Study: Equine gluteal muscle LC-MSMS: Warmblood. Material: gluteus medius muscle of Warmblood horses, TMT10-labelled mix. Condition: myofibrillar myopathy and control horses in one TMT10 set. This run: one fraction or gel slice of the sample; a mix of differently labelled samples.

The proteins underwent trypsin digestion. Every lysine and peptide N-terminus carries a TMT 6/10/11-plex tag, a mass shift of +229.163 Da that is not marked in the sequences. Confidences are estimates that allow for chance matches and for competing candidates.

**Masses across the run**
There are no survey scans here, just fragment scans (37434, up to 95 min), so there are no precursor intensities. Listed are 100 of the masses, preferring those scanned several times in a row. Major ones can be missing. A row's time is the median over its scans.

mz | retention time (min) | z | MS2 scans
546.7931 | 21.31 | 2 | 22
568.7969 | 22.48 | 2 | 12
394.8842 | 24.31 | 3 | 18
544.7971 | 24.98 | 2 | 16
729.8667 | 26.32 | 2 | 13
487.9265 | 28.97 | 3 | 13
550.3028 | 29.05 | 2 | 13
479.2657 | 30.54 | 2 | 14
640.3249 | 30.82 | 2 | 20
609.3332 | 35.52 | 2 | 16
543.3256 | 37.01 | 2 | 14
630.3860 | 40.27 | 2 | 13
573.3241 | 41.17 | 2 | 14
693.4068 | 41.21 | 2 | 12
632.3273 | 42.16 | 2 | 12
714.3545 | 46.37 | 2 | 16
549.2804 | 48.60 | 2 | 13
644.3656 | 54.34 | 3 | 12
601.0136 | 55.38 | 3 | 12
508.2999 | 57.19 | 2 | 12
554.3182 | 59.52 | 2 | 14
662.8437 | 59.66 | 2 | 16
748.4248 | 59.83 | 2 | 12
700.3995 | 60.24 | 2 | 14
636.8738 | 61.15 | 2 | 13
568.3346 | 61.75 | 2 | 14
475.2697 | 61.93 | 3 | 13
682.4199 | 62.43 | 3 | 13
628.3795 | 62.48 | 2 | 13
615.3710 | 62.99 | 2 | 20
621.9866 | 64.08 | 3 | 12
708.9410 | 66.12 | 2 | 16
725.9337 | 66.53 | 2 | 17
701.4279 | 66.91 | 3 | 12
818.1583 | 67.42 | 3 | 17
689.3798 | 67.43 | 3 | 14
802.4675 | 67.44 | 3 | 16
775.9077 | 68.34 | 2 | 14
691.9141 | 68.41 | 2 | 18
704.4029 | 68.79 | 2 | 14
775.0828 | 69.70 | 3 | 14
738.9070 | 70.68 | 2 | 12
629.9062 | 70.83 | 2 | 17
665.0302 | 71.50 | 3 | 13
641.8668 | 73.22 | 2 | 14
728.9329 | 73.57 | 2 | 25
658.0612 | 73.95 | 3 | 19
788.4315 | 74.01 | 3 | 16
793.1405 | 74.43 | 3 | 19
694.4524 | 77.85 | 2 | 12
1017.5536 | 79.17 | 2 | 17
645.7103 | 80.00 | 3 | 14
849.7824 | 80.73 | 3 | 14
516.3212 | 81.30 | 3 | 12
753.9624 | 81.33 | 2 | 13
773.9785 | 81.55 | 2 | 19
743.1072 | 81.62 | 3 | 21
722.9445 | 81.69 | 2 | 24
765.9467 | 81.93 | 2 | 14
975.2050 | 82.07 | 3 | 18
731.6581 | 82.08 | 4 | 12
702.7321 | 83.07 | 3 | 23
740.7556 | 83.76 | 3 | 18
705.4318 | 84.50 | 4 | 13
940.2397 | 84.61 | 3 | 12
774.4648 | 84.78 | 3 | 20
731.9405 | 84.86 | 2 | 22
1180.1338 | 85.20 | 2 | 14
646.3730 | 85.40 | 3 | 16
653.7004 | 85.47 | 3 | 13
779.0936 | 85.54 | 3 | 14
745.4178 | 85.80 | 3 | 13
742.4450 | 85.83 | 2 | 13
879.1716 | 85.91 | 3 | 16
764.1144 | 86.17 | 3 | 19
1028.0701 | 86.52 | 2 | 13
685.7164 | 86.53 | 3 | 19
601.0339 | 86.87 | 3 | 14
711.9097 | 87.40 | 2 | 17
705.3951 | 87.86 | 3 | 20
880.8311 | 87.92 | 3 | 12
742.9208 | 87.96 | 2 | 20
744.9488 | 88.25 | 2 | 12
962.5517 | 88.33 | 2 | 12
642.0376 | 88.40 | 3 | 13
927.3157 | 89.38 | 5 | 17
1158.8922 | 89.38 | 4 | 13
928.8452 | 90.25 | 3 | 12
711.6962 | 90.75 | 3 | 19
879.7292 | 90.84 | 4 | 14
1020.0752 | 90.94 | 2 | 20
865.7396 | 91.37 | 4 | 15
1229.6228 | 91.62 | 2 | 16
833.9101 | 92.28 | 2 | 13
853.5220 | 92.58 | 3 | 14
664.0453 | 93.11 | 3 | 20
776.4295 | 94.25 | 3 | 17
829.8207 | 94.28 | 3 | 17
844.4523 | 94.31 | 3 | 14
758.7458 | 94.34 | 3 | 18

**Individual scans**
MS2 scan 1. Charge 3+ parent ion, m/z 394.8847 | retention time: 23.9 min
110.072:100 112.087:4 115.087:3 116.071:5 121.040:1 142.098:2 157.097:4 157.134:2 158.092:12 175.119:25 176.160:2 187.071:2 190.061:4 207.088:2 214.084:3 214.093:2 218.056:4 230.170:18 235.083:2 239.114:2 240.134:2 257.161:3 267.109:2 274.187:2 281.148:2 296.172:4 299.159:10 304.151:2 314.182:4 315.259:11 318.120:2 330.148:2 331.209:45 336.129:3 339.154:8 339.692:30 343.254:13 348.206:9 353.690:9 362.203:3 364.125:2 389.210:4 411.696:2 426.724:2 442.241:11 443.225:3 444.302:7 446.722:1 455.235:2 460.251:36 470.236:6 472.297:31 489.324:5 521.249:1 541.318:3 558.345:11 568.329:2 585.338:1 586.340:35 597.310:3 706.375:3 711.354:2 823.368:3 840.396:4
Rank 1: IENHEGVR
ID confidence: high, 99%
Source protein: Pyruvate kinase (PKM, A0A5F5PZ03)
Assignments: 175.119 -> y_1; 274.187 -> y_2; 331.209 -> y_3; 460.251 -> y_4; 597.310 -> y_5; 299.159 -> y_5^2; 711.354 -> y_6; 840.396 -> y_7; 343.254 -> b_1; 472.297 -> b_2; 586.340 -> b_3; 362.203 -> b_4^2; 426.724 -> b_5^2; 455.235 -> b_6^2; 158.092 -> y_1-17; 257.161 -> y_2-17; 314.182 -> y_3-17; 442.241 -> y_4-18; 443.225 -> y_4-17; 823.368 -> y_7-17; 411.696 -> y_7-18^2; 568.329 -> b_3-18; 706.375 -> b_4-17; 353.690 -> b_4-17^2; 446.722 -> b_6-17^2; 315.259 -> a_1; 444.302 -> a_2; 558.345 -> a_3; 389.210 -> parent-17^3; 157.097 -> internal GV; 187.071 -> internal EG; 239.114 -> internal HE-28; 267.109 -> internal HE; 110.072 -> imm. H; 112.087 -> imm. R-17; 230.170 -> whole tag

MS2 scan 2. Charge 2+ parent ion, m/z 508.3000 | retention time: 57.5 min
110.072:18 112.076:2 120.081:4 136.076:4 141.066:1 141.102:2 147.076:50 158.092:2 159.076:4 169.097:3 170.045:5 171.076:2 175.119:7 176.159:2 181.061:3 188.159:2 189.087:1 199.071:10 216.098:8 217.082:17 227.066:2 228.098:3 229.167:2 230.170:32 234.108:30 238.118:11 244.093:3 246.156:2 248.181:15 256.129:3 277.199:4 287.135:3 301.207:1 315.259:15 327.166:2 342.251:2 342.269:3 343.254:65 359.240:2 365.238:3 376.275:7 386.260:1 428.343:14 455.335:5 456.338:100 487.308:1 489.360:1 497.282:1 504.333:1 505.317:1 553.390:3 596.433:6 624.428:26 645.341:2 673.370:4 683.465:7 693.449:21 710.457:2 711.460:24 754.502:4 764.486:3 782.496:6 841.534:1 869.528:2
Rank 1: LIPASASQ
ID confidence: high, 99%
Source protein: Myomesin 2 (MYOM2, F7AS17)
Assignments: 147.076 -> y_1; 234.108 -> y_2; 343.254 -> b_1; 456.338 -> b_2; 553.390 -> b_3; 624.428 -> b_4; 711.460 -> b_5; 782.496 -> b_6; 869.528 -> b_7; 216.098 -> y_2-18; 217.082 -> y_2-17; 287.135 -> y_3-18; 693.449 -> b_5-18; 764.486 -> b_6-18; 315.259 -> a_1; 428.343 -> a_2; 596.433 -> a_4; 683.465 -> a_5; 754.502 -> a_6; 841.534 -> a_7; 141.066 -> internal AS-18; 141.102 -> internal PA-28; 159.076 -> internal AS; 169.097 -> internal PA; 238.118 -> internal PAS-18; 256.129 -> internal PAS; 327.166 -> internal PASA; 230.170 -> whole tag

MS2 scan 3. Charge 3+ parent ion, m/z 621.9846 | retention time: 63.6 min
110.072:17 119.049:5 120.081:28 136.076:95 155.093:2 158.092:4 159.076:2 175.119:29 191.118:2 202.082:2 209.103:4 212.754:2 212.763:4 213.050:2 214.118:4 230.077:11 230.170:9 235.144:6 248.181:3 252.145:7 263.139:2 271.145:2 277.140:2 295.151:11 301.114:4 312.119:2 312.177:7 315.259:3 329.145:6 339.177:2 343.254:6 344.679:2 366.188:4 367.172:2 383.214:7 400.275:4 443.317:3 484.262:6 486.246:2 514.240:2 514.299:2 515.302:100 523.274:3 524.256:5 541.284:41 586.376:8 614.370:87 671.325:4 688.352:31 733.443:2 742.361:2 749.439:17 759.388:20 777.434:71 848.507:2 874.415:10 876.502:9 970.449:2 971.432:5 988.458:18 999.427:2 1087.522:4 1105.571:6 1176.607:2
Rank 1: LGDVYVNDAFGTAHR
ID confidence: high, 99%
Source protein: Phosphoglycerate kinase 1 (PGK1, P00559) (or a close relative)
Assignments: 175.119 -> y_1; 312.177 -> y_2; 383.214 -> y_3; 484.262 -> y_4; 541.284 -> y_5; 271.145 -> y_5^2; 688.352 -> y_6; 344.679 -> y_6^2; 759.388 -> y_7; 874.415 -> y_8; 988.458 -> y_9; 1087.522 -> y_10; 343.254 -> b_1; 400.275 -> b_2; 515.302 -> b_3; 614.370 -> b_4; 777.434 -> b_5; 876.502 -> b_6; 1105.571 -> b_8; 1176.607 -> b_9; 158.092 -> y_1-17; 295.151 -> y_2-17; 366.188 -> y_3-17; 523.274 -> y_5-18; 524.256 -> y_5-17; 671.325 -> y_6-17; 742.361 -> y_7-17; 970.449 -> y_9-18; 971.432 -> y_9-17; 315.259 -> a_1; 586.376 -> a_4; 749.439 -> a_5; 848.507 -> a_6; 159.076 -> internal GT; 202.082 -> internal ND-28; 209.103 -> internal AH; 214.118 -> internal VN; 230.077 -> internal ND; 235.144 -> internal VY-28; 263.139 -> internal VY; 301.114 -> internal NDA; 329.145 -> internal VND; 367.172 -> internal GTAH; 110.072 -> imm. H; 120.081 -> imm. F; 136.076 -> imm. Y; 230.170 -> whole tag

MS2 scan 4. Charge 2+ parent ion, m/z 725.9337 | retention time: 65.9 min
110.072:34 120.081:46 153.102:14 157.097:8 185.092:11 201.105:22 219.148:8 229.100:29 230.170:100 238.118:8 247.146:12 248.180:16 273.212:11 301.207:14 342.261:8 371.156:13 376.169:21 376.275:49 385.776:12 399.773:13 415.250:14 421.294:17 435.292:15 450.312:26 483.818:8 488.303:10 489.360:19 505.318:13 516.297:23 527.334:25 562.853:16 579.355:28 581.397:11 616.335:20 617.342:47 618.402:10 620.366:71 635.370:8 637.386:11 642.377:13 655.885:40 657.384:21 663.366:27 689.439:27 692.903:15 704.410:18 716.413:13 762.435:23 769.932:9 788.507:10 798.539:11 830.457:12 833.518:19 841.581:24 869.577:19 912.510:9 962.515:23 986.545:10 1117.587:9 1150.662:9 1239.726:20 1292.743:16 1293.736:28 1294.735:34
Rank 1: ANTFVAELK
ID confidence: high, 99%
Source protein: Malate dehydrogenase (MDH2, F6TYW4)
Assignments: 376.275 -> y_1; 489.360 -> y_2; 618.402 -> y_3; 689.439 -> y_4; 788.507 -> y_5; 1150.662 -> y_8; 301.207 -> b_1; 415.250 -> b_2; 516.297 -> b_3; 663.366 -> b_4; 762.435 -> b_5; 962.515 -> b_7; 273.212 -> a_1; 488.303 -> a_3; 635.370 -> a_4; 120.081 -> imm. F; 230.170 -> whole tag

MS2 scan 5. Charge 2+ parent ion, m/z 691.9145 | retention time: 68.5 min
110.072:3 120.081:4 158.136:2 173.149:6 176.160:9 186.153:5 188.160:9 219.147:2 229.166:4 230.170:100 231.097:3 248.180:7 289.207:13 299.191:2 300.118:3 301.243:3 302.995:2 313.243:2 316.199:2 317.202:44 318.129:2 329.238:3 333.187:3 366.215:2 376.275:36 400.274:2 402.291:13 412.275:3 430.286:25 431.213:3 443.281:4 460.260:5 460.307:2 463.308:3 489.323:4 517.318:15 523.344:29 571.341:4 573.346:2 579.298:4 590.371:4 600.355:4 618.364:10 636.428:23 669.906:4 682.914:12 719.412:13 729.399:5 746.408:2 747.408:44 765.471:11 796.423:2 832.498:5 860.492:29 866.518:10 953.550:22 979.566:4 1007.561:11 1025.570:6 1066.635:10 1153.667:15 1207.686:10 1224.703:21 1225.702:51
Rank 1: SLSTELFK
ID confidence: high, 99%
Source protein: Myosin-1 (MYH1, Q8MJV0) (or a close relative)
Assignments: 376.275 -> y_1; 523.344 -> y_2; 636.428 -> y_3; 765.471 -> y_4; 866.518 -> y_5; 953.550 -> y_6; 1066.635 -> y_7; 317.202 -> b_1; 430.286 -> b_2; 517.318 -> b_3; 618.364 -> b_4; 747.408 -> b_5; 860.492 -> b_6; 1007.561 -> b_7; 412.275 -> b_2-18; 600.355 -> b_4-18; 729.399 -> b_5-18; 289.207 -> a_1; 402.291 -> a_2; 489.323 -> a_3; 590.371 -> a_4; 719.412 -> a_5; 832.498 -> a_6; 979.566 -> a_7; 682.914 -> parent-18^2; 231.097 -> internal TE; 300.118 -> internal STE-18; 318.129 -> internal STE; 431.213 -> internal LSTE; 120.081 -> imm. F; 230.170 -> whole tag

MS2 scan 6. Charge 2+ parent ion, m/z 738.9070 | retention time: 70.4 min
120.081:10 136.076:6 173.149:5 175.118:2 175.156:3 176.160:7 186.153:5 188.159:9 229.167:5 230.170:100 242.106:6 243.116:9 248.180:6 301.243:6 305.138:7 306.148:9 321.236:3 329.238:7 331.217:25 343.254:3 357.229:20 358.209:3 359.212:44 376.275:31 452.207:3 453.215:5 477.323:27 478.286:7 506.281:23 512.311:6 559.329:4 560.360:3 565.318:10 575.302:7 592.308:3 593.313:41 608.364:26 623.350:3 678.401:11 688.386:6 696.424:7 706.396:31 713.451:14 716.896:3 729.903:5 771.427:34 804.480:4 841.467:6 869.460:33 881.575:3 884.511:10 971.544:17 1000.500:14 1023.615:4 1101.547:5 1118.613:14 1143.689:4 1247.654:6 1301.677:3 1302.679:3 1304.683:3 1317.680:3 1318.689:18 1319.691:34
Rank 1: EFSIYMTK
ID confidence: high, 99%
Source protein: Aspartate aminotransferase, mitochondrial (GOT2, P08907)
Assignments: 376.275 -> y_1; 477.323 -> y_2; 608.364 -> y_3; 771.427 -> y_4; 884.511 -> y_5; 971.544 -> y_6; 1118.613 -> y_7; 359.212 -> b_1; 506.281 -> b_2; 593.313 -> b_3; 706.396 -> b_4; 869.460 -> b_5; 1000.500 -> b_6; 1101.547 -> b_7; 575.302 -> b_3-18; 688.386 -> b_4-18; 331.217 -> a_1; 478.286 -> a_2; 565.318 -> a_3; 678.401 -> a_4; 841.467 -> a_5; 729.903 -> parent-18^2; 120.081 -> imm. F; 136.076 -> imm. Y; 230.170 -> whole tag

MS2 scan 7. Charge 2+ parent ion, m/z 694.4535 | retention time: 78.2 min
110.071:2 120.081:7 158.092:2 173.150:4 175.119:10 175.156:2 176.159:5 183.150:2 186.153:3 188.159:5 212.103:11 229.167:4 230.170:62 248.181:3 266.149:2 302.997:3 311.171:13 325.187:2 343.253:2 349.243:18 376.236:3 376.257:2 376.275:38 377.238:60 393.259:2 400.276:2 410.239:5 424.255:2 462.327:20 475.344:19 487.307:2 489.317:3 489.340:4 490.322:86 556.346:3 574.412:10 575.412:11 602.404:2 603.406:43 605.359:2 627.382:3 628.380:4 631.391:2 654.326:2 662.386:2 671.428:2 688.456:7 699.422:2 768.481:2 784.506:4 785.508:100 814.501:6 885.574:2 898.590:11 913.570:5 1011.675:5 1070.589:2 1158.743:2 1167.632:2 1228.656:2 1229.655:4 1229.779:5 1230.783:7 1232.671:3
Rank 1: FIIPNVVK
ID confidence: high, 99%
Source protein: L-lactate dehydrogenase (LDHA, A0A9L0S7B8)
Assignments: 376.275 -> y_1; 475.344 -> y_2; 574.412 -> y_3; 688.456 -> y_4; 785.508 -> y_5; 393.259 -> y_5^2; 898.590 -> y_6; 1011.675 -> y_7; 377.238 -> b_1; 490.322 -> b_2; 603.406 -> b_3; 814.501 -> b_5; 913.570 -> b_6; 671.428 -> y_4-17; 768.481 -> y_5-17; 349.243 -> a_1; 462.327 -> a_2; 575.412 -> a_3; 885.574 -> a_6; 212.103 -> internal PN; 311.171 -> internal PNV; 325.187 -> internal IPN; 410.239 -> internal PNVV; 424.255 -> internal IPNV; 120.081 -> imm. F; 230.170 -> whole tag

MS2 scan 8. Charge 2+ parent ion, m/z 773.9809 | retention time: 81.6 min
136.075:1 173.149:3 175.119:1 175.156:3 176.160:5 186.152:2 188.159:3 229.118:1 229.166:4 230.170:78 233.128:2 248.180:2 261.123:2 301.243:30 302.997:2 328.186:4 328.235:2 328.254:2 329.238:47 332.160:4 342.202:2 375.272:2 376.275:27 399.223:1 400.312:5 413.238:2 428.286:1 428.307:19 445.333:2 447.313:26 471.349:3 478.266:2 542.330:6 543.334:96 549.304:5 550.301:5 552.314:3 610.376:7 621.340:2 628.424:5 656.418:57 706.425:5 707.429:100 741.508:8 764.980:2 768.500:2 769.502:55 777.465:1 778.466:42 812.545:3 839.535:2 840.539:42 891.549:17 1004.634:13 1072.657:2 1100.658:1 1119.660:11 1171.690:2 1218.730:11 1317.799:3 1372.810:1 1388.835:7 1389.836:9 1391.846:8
Rank 1: VVDLLAPYAK
ID confidence: high, 99%
Source protein: H(+)-transporting two-sector ATPase (ATP5F1B, A0A9L0TKA3)
Assignments: 376.275 -> y_1; 447.313 -> y_2; 610.376 -> y_3; 707.429 -> y_4; 778.466 -> y_5; 891.549 -> y_6; 1004.634 -> y_7; 1119.660 -> y_8; 1218.730 -> y_9; 329.238 -> b_1; 428.307 -> b_2; 543.334 -> b_3; 656.418 -> b_4; 769.502 -> b_5; 840.539 -> b_6; 1100.658 -> b_8; 1171.690 -> b_9; 301.243 -> a_1; 400.312 -> a_2; 628.424 -> a_4; 741.508 -> a_5; 812.545 -> a_6; 1072.657 -> a_8; 764.980 -> parent-18^2; 229.118 -> internal DL; 233.128 -> internal PY-28; 261.123 -> internal PY; 328.186 -> internal VDL; 332.160 -> internal APY; 342.202 -> internal DLL; 413.238 -> internal DLLA; 136.075 -> imm. Y; 230.170 -> whole tag

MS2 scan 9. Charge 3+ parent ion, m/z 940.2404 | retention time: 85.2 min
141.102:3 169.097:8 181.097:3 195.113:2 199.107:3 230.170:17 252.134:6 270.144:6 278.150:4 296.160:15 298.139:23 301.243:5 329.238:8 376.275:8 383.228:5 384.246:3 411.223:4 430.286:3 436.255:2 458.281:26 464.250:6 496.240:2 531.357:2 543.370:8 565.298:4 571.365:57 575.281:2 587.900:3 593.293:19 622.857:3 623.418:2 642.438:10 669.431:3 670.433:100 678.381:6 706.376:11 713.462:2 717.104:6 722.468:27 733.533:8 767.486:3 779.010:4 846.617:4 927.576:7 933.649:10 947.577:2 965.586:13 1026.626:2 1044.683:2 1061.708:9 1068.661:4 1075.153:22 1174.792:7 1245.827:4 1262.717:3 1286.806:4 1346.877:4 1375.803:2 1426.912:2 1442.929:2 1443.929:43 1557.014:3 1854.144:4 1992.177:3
Rank 1: VELVPPTPAEIPTAIQSLKK
ID confidence: high, 99%
Source protein: ATP synthase subunit (F7BYD1)
Assignments: 376.275 -> y_1; 733.533 -> y_2; 846.617 -> y_3; 933.649 -> y_4; 1061.708 -> y_5; 531.357 -> y_5^2; 1174.792 -> y_6; 587.900 -> y_6^2; 1245.827 -> y_7; 623.418 -> y_7^2; 1346.877 -> y_8; 1443.929 -> y_9; 722.468 -> y_9^2; 1557.014 -> y_10; 779.010 -> y_10^2; 1854.144 -> y_13; 927.576 -> y_13^2; 1026.626 -> y_15^2; 1075.153 -> y_16^2; 329.238 -> b_1; 458.281 -> b_2; 571.365 -> b_3; 670.433 -> b_4; 767.486 -> b_5; 965.586 -> b_7; 1262.717 -> b_10; 1375.803 -> b_11; 1044.683 -> y_5-17; 1426.912 -> y_9-17; 713.462 -> y_9-18^2; 947.577 -> b_7-18; 301.243 -> a_1; 430.286 -> a_2; 543.370 -> a_3; 642.438 -> a_4; 141.102 -> internal PA-28; 169.097 -> internal PA; 181.097 -> internal PT-18; 195.113 -> internal PP; 199.107 -> internal PT; 252.134 -> internal TPA-18; 270.144 -> internal TPA; 278.150 -> internal PPT-18; 296.160 -> internal PPT; 298.139 -> internal PAE; 383.228 -> internal IPTA; 411.223 -> internal PAEI; 464.250 -> internal PPTPA; 496.240 -> internal PTPAE; 593.293 -> internal PPTPAE; 230.170 -> whole tag

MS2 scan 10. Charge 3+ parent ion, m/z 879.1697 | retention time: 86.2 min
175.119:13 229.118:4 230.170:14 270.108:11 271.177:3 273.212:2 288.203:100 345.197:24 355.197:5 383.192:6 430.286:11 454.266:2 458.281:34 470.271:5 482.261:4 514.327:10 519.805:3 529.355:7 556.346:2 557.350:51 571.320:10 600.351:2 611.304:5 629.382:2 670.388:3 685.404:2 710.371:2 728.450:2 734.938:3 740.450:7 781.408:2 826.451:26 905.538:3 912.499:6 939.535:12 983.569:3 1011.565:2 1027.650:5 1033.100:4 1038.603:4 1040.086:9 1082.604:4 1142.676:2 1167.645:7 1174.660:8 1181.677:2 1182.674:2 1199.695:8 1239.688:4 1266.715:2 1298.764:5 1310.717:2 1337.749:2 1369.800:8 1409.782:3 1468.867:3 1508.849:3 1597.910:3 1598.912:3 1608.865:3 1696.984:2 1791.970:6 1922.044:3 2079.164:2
Rank 1: DIVPGDIVEVAVGDKVPADIR
ID confidence: medium, 70%
Not ruled out: DIVPGDIVEVAVGDKVPADLR [very low, 25%]
Source protein: Calcium-transporting ATPase (ATP2A1, A0A5F5PZQ9)
Assignments for the first candidate: 175.119 -> y_1; 288.203 -> y_2; 571.320 -> y_5; 670.388 -> y_6; 1027.650 -> y_7; 514.327 -> y_7^2; 1142.676 -> y_8; 1199.695 -> y_9; 600.351 -> y_9^2; 1298.764 -> y_10; 1369.800 -> y_11; 685.404 -> y_11^2; 1468.867 -> y_12; 734.938 -> y_12^2; 1597.910 -> y_13; 1696.984 -> y_14; 905.538 -> y_15^2; 2079.164 -> y_18; 1040.086 -> y_18^2; 345.197 -> b_1; 458.281 -> b_2; 557.350 -> b_3; 826.451 -> b_6; 939.535 -> b_7; 1038.603 -> b_8; 1167.645 -> b_9; 1266.715 -> b_10; 1337.749 -> b_11; 1608.865 -> b_14; 983.569 -> b_15^2; 1033.100 -> b_16^2; 1174.660 -> b_19^2; 271.177 -> y_2-17; 1181.677 -> y_9-18; 1182.674 -> y_9-17; 430.286 -> a_2; 529.355 -> a_3; 229.118 -> internal DI; 270.108 -> internal PGD; 383.192 -> internal PGDI; 482.261 -> internal PGDIV; 611.304 -> internal PGDIVE; 629.382 -> internal VGDK; 230.170 -> whole tag; 1598.912 -> y_13 M+1

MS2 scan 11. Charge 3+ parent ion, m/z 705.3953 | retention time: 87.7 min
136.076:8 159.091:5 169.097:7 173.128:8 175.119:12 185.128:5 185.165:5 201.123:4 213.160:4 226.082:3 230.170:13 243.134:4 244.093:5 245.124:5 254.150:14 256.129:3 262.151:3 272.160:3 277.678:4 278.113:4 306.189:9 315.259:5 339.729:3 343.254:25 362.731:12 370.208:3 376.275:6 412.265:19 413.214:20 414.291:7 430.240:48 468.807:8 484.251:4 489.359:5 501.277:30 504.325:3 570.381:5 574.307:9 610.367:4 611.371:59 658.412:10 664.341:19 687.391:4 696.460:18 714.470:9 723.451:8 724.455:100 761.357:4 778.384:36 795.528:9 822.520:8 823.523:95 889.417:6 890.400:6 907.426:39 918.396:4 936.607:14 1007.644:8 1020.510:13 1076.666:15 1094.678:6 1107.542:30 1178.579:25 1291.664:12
Rank 1: LPNGLVIASLENYAPASR
ID confidence: high, 99%
Source protein: Cytochrome b-c1 complex subunit 2, mitochondrial (K9K4B9)
Assignments: 175.119 -> y_1; 262.151 -> y_2; 430.240 -> y_4; 501.277 -> y_5; 664.341 -> y_6; 778.384 -> y_7; 907.426 -> y_8; 1020.510 -> y_9; 1107.542 -> y_10; 1178.579 -> y_11; 1291.664 -> y_12; 343.254 -> b_1; 611.371 -> b_4; 724.455 -> b_5; 823.523 -> b_6; 936.607 -> b_7; 1007.644 -> b_8; 1094.678 -> b_9; 245.124 -> y_2-17; 413.214 -> y_4-17; 484.251 -> y_5-17; 761.357 -> y_7-17; 889.417 -> y_8-18; 890.400 -> y_8-17; 1076.666 -> b_9-18; 315.259 -> a_1; 696.460 -> a_5; 795.528 -> a_6; 169.097 -> internal AP; 173.128 -> internal SL-28; 185.128 -> internal IA; 185.165 -> internal LV-28; 201.123 -> internal SL; 213.160 -> internal LV; 226.082 -> internal EN-18; 243.134 -> internal LE; 244.093 -> internal EN; 254.150 -> internal IAS-18; 256.129 -> internal PAS; 272.160 -> internal IAS; 278.113 -> internal NY; 136.076 -> imm. Y; 230.170 -> whole tag

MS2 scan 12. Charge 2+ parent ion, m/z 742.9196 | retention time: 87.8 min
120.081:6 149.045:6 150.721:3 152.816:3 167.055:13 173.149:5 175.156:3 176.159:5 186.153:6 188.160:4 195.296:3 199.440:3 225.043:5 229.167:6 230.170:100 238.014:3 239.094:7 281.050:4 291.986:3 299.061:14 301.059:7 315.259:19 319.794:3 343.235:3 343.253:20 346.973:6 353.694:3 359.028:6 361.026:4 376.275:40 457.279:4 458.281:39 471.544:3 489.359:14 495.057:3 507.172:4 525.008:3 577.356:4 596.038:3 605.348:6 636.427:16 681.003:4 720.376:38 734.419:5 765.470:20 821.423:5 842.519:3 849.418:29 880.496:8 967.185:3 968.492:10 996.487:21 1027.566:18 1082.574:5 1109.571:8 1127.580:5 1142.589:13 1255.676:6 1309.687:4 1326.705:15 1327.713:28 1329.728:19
Rank 1: IDFDEFLK
ID confidence: high, 99%
Source protein: Troponin C, skeletal muscle (NCOA5, F6W0D2)
Assignments: 376.275 -> y_1; 489.359 -> y_2; 636.427 -> y_3; 765.470 -> y_4; 880.496 -> y_5; 1027.566 -> y_6; 1142.589 -> y_7; 343.253 -> b_1; 458.281 -> b_2; 605.348 -> b_3; 720.376 -> b_4; 849.418 -> b_5; 996.487 -> b_6; 1109.571 -> b_7; 315.259 -> a_1; 577.356 -> a_3; 821.423 -> a_5; 968.492 -> a_6; 507.172 -> internal DFDE; 120.081 -> imm. F; 230.170 -> whole tag

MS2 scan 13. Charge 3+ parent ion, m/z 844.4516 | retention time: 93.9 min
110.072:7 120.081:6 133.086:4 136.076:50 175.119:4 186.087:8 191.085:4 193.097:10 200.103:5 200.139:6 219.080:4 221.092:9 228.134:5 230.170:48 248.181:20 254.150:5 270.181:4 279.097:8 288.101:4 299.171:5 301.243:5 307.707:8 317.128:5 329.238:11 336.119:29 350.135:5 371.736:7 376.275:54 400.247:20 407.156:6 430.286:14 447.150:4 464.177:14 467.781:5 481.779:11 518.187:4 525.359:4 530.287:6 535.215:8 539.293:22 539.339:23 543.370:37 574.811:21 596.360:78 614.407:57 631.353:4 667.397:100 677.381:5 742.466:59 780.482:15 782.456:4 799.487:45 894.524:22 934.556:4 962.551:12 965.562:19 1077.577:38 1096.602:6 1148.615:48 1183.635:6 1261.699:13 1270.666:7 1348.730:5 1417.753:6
Rank 1: VTIAQGYDALSSMANIAGYK
ID confidence: high, 99%
Source protein: NAD(P) transhydrogenase, mitochondrial (NNT, A0A3Q2HMT7)
Assignments: 376.275 -> y_1; 539.339 -> y_2; 596.360 -> y_3; 667.397 -> y_4; 780.482 -> y_5; 894.524 -> y_6; 965.562 -> y_7; 1096.602 -> y_8; 1183.635 -> y_9; 1270.666 -> y_10; 329.238 -> b_1; 430.286 -> b_2; 543.370 -> b_3; 614.407 -> b_4; 742.466 -> b_5; 799.487 -> b_6; 962.551 -> b_7; 1077.577 -> b_8; 1148.615 -> b_9; 1261.699 -> b_10; 1348.730 -> b_11; 525.359 -> b_3-18; 782.456 -> b_6-17; 1417.753 -> b_12-18; 301.243 -> a_1; 934.556 -> a_7; 186.087 -> internal QG; 191.085 -> internal SM-28; 193.097 -> internal GY-28; 200.103 -> internal AQ; 200.139 -> internal NI-28; 219.080 -> internal SM; 221.092 -> internal GY; 228.134 -> internal NI; 279.097 -> internal YD; 299.171 -> internal ANI; 317.128 -> internal MAN; 336.119 -> internal GYD; 350.135 -> internal YDA; 407.156 -> internal GYDA; 464.177 -> internal QGYD; 136.076 -> imm. Y; 230.170 -> whole tag

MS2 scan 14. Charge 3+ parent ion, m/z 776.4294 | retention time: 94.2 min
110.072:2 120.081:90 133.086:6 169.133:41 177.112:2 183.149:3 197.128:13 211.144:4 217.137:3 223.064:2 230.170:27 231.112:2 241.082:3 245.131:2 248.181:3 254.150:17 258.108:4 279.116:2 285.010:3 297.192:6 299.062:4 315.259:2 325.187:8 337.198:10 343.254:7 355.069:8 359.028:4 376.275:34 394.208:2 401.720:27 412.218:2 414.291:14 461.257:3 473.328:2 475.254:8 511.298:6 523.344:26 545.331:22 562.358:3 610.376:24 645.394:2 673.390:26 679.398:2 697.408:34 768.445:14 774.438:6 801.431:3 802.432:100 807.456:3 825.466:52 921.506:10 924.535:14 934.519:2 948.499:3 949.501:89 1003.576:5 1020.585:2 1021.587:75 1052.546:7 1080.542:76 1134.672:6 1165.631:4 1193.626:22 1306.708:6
Rank 1: LAMQEFMILPVGASSFK
ID confidence: high, 99%
Source protein: Beta-enolase (ENO3, F7C959)
Assignments: 376.275 -> y_1; 523.344 -> y_2; 610.376 -> y_3; 697.408 -> y_4; 768.445 -> y_5; 825.466 -> y_6; 924.535 -> y_7; 1021.587 -> y_8; 511.298 -> y_8^2; 1134.672 -> y_9; 343.254 -> b_1; 414.291 -> b_2; 545.331 -> b_3; 673.390 -> b_4; 802.432 -> b_5; 949.501 -> b_6; 1080.542 -> b_7; 1193.626 -> b_8; 1306.708 -> b_9; 679.398 -> y_4-18; 807.456 -> y_6-18; 1003.576 -> y_8-18; 948.499 -> y_15-18^2; 315.259 -> a_1; 645.394 -> a_4; 774.438 -> a_5; 921.506 -> a_6; 1052.546 -> a_7; 1165.631 -> a_8; 169.133 -> internal PV-28; 183.149 -> internal LP-28; 197.128 -> internal PV; 211.144 -> internal LP; 217.137 -> internal MI-28; 245.131 -> internal MI; 254.150 -> internal PVG; 258.108 -> internal QE; 279.116 -> internal FM; 325.187 -> internal PVGA; 412.218 -> internal PVGAS; 120.081 -> imm. F; 230.170 -> whole tag

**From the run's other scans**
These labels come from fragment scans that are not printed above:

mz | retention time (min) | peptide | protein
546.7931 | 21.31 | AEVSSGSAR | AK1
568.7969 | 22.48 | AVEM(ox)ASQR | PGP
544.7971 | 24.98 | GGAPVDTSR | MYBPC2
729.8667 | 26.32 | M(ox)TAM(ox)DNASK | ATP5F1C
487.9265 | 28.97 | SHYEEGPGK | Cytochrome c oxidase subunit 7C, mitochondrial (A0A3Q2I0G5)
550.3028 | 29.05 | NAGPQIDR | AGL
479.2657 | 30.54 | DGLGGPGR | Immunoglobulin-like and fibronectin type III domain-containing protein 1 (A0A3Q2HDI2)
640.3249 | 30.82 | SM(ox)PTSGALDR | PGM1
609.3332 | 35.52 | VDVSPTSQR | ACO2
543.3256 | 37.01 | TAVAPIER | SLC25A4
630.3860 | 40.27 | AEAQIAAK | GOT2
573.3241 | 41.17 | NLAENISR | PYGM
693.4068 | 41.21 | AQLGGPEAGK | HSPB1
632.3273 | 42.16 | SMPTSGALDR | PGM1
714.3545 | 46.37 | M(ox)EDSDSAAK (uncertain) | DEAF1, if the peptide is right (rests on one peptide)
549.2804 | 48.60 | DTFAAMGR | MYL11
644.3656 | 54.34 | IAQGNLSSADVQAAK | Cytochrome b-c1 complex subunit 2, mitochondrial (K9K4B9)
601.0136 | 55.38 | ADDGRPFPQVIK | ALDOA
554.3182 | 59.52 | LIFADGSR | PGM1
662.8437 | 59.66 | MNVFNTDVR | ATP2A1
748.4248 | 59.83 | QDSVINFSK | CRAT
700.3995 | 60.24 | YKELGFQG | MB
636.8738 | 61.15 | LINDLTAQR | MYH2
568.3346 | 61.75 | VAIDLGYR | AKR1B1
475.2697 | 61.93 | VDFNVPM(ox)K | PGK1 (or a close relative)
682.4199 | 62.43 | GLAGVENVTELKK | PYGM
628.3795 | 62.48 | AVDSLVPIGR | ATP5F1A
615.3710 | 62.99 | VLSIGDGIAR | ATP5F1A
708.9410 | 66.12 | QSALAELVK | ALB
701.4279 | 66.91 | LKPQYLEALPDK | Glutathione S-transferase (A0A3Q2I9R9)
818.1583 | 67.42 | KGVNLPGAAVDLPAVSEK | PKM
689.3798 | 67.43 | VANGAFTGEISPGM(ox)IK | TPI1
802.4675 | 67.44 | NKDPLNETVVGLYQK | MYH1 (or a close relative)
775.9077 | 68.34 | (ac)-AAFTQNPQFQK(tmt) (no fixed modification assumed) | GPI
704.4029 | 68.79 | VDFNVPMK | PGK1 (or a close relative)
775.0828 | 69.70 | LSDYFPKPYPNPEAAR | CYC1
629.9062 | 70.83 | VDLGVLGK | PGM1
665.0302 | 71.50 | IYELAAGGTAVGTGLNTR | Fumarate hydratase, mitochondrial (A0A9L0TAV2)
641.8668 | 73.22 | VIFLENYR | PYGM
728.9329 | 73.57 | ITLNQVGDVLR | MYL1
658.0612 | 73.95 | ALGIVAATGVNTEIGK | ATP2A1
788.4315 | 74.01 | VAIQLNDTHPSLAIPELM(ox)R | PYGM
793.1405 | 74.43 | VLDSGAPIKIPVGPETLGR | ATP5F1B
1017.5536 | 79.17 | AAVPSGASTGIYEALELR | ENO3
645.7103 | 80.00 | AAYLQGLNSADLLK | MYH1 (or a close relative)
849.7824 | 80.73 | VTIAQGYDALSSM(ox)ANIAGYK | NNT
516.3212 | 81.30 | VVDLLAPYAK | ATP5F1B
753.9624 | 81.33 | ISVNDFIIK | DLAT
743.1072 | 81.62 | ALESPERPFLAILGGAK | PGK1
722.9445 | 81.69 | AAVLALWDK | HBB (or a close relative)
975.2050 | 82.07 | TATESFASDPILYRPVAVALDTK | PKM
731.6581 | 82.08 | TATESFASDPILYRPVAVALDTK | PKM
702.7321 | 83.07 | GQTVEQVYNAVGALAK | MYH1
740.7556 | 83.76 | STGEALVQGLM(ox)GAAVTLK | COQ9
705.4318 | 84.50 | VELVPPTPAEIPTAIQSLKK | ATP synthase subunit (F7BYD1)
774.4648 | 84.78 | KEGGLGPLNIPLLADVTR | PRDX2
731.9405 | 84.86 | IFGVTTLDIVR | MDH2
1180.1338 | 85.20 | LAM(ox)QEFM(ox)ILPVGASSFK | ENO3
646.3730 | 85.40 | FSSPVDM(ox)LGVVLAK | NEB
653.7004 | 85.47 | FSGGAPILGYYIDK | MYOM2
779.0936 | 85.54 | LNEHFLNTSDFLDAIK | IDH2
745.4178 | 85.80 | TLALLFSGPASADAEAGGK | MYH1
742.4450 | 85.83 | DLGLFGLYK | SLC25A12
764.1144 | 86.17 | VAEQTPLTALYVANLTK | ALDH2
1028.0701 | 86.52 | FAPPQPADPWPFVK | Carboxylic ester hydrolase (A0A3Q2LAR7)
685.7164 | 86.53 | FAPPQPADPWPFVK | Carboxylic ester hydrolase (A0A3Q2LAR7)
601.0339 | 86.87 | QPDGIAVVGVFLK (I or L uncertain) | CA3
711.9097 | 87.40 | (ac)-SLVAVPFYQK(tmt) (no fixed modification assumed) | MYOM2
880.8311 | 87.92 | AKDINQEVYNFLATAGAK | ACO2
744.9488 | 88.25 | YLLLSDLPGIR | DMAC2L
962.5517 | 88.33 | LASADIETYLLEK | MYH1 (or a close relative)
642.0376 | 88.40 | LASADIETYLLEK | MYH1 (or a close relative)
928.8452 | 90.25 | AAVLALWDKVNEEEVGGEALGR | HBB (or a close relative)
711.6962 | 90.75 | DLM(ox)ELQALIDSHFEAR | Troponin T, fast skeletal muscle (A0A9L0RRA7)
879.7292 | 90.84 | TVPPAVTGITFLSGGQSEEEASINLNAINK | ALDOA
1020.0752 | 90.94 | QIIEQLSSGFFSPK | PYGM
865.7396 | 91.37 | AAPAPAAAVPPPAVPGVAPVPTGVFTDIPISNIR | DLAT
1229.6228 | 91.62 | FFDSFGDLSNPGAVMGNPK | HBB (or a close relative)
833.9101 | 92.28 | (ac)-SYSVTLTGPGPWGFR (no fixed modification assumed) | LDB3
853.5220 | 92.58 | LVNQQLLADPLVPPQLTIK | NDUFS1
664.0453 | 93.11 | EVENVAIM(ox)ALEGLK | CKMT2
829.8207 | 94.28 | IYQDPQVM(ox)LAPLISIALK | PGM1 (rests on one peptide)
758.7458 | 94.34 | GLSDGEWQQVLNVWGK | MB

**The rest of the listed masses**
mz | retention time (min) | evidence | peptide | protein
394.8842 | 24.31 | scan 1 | IENHEGVR | PKM
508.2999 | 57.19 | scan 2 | LIPASASQ | MYOM2
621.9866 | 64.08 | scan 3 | LGDVYVNDAFGTAHR | PGK1 (or a close relative)
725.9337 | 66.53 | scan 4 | ANTFVAELK | MDH2
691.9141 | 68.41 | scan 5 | SLSTELFK | MYH1 (or a close relative)
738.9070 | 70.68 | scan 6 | EFSIYMTK | GOT2
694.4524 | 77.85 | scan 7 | FIIPNVVK | LDHA
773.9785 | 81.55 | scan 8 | VVDLLAPYAK | ATP5F1B
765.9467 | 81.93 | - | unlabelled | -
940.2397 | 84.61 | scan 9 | VELVPPTPAEIPTAIQSLKK | ATP synthase subunit (F7BYD1)
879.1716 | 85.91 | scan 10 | DIVPGDIVEVAVGDKVPADIR (I or L uncertain) | ATP2A1
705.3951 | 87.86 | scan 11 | LPNGLVIASLENYAPASR | Cytochrome b-c1 complex subunit 2, mitochondrial (K9K4B9)
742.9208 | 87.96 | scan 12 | IDFDEFLK | NCOA5
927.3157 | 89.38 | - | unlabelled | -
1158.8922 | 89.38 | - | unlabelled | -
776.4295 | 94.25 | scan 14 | LAMQEFMILPVGASSFK | ENO3
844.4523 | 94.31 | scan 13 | VTIAQGYDALSSMANIAGYK | NNT

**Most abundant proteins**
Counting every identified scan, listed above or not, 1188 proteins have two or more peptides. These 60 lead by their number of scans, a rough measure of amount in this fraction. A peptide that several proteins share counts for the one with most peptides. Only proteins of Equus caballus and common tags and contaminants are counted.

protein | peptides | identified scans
Titin (TTN, A0A5F5PKC5) | 632 | 1421
Myosin-1 (MYH1, Q8MJV0) | 149 | 1242
Nebulin (NEB, F6U1P4) | 277 | 916
Fructose-bisphosphate aldolase (ALDOA, A0A3Q2L254) | 29 | 674
Alpha-1,4 glucan phosphorylase (PYGM, B9A9U9) | 67 | 652
Beta-enolase (ENO3, F7C959) | 30 | 626
Glyceraldehyde-3-phosphate dehydrogenase (GAPDH, A0A9L0SCR2) | 18 | 551
Creatine kinase M-type (CKM, F7BR99) | 24 | 529
Myoglobin (MB, P68082) | 15 | 516
Hemoglobin subunit beta (HBB, P02062) | 14 | 460
Pyruvate kinase (PKM, A0A5F5PZ03) | 35 | 368
Myosin light chain 11 (MYL11, A0A9L0RRT1) | 17 | 352
Hemoglobin subunit alpha (HBA, P01958) | 12 | 342
Phosphoglucomutase-1 (PGM1, F6X8Q2) | 34 | 341
Triosephosphate isomerase (TPI1, F6TZS9) | 17 | 333
Myomesin 2 (MYOM2, F7AS17) | 71 | 321
Actin, cytoplasmic 1 (ACTB, P60708) | 24 | 312
Myosin-7 (MYH7, Q8MJU9) | 90 | 304
Filamin C (FLNC, A0A3Q2HZB0) | 82 | 297
NAD(P) transhydrogenase, mitochondrial (NNT, A0A3Q2HMT7) | 42 | 296
Phosphoglycerate kinase 1 (PGK1, P00559) | 27 | 287
Myomesin-1 (MYOM1, A0A9L0SLX0) | 66 | 284
ATP-dependent 6-phosphofructokinase, muscle type (PFKM, Q867C9) | 33 | 271
Calcium-transporting ATPase (ATP2A1, A0A5F5PZQ9) | 20 | 255
Immunoglobulin-like and fibronectin type III domain-containing protein 1 (A0A3Q2HDI2) | 90 | 249
Aconitate hydratase, mitochondrial (ACO2, A0A9L0RDF4) | 33 | 247
Tropomyosin 2 (TPM2, A0A3Q2H546) | 46 | 240
H(+)-transporting two-sector ATPase (ATP5F1B, A0A9L0TKA3) | 24 | 240
Calcium-transporting ATPase (ATP2A2, Q257U4) | 36 | 231
Glycogen debranching enzyme (AGL, A8BQB4) | 58 | 227
Creatine kinase S-type, mitochondrial (CKMT2, F6X8T2) | 15 | 227
ATP synthase subunit alpha (ATP5F1A, F6XUJ2) | 27 | 223
L-lactate dehydrogenase (LDHA, A0A9L0S7B8) | 24 | 218
Phosphoglycerate mutase (PGAM2, A0A9L0SBP2) | 18 | 218
Myosin-2 (MYH2, Q8MJV1) | 39 | 214
Plectin (PLEC, A0A9L0RSR0) | 129 | 205
Albumin (ALB, P35747) | 23 | 205
Myosin-binding protein C, fast-type (MYBPC2, A0A9L0SFH1) | 48 | 201
Carbonic anhydrase 3 (CA3, P07450) | 18 | 197
Myosin light chain 1/3, skeletal muscle isoform (MYL1, F7AX54) | 17 | 190
Actinin alpha 3 (ACTN3, E7D103) | 44 | 187
Cytochrome b-c1 complex subunit 2, mitochondrial (K9K4B9) | 21 | 185
Carboxylic ester hydrolase (LOC100051065, A0A3Q2LAR7) | 23 | 180
Ryanodine receptor 1 (RYR1, A0A3Q2ID92) | 72 | 166
Alpha-2-macroglobulin (A2M, F6RI47) | 36 | 165
2-oxoglutarate dehydrogenase complex component E1 (OGDH, F6WSE2) | 42 | 162
Glutathione S-transferase (A0A3Q2I9R9) | 17 | 162
Non-selective voltage-gated ion channel VDAC1 (VDAC1, A0A9L0RQ54) | 13 | 161
Trifunctional enzyme subunit alpha, mitochondrial (HADHA, A0A9L0R7T0) | 29 | 158
Malate dehydrogenase (MDH2, F6TYW4) | 13 | 157
Solute carrier family 25 member 12 (SLC25A12, F6Z6J3) | 29 | 153
Aspartate aminotransferase, mitochondrial (GOT2, P08907) | 19 | 151
Troponin T, fast skeletal muscle (A0A9L0RRA7) | 20 | 148
LIM domain binding 3 (LDB3, F6QY18) | 20 | 146
Sarcalumenin (SRL, F6WRB4) | 20 | 143
Glucose-6-phosphate isomerase (GPI, A0A9L0SXU9) | 25 | 140
Myosin-binding protein C, slow-type (MYBPC1, A0A3Q2L3W6) | 34 | 124
Heat shock cognate 71 kDa protein (HSPA8, A2Q0Z1) | 28 | 124
Adenylate kinase isoenzyme 1 (AK1, A0A3Q2IFY3) | 16 | 124
Acetyltransferase component of pyruvate dehydrogenase complex (DLAT, A0A9L0TBB9) | 16 | 123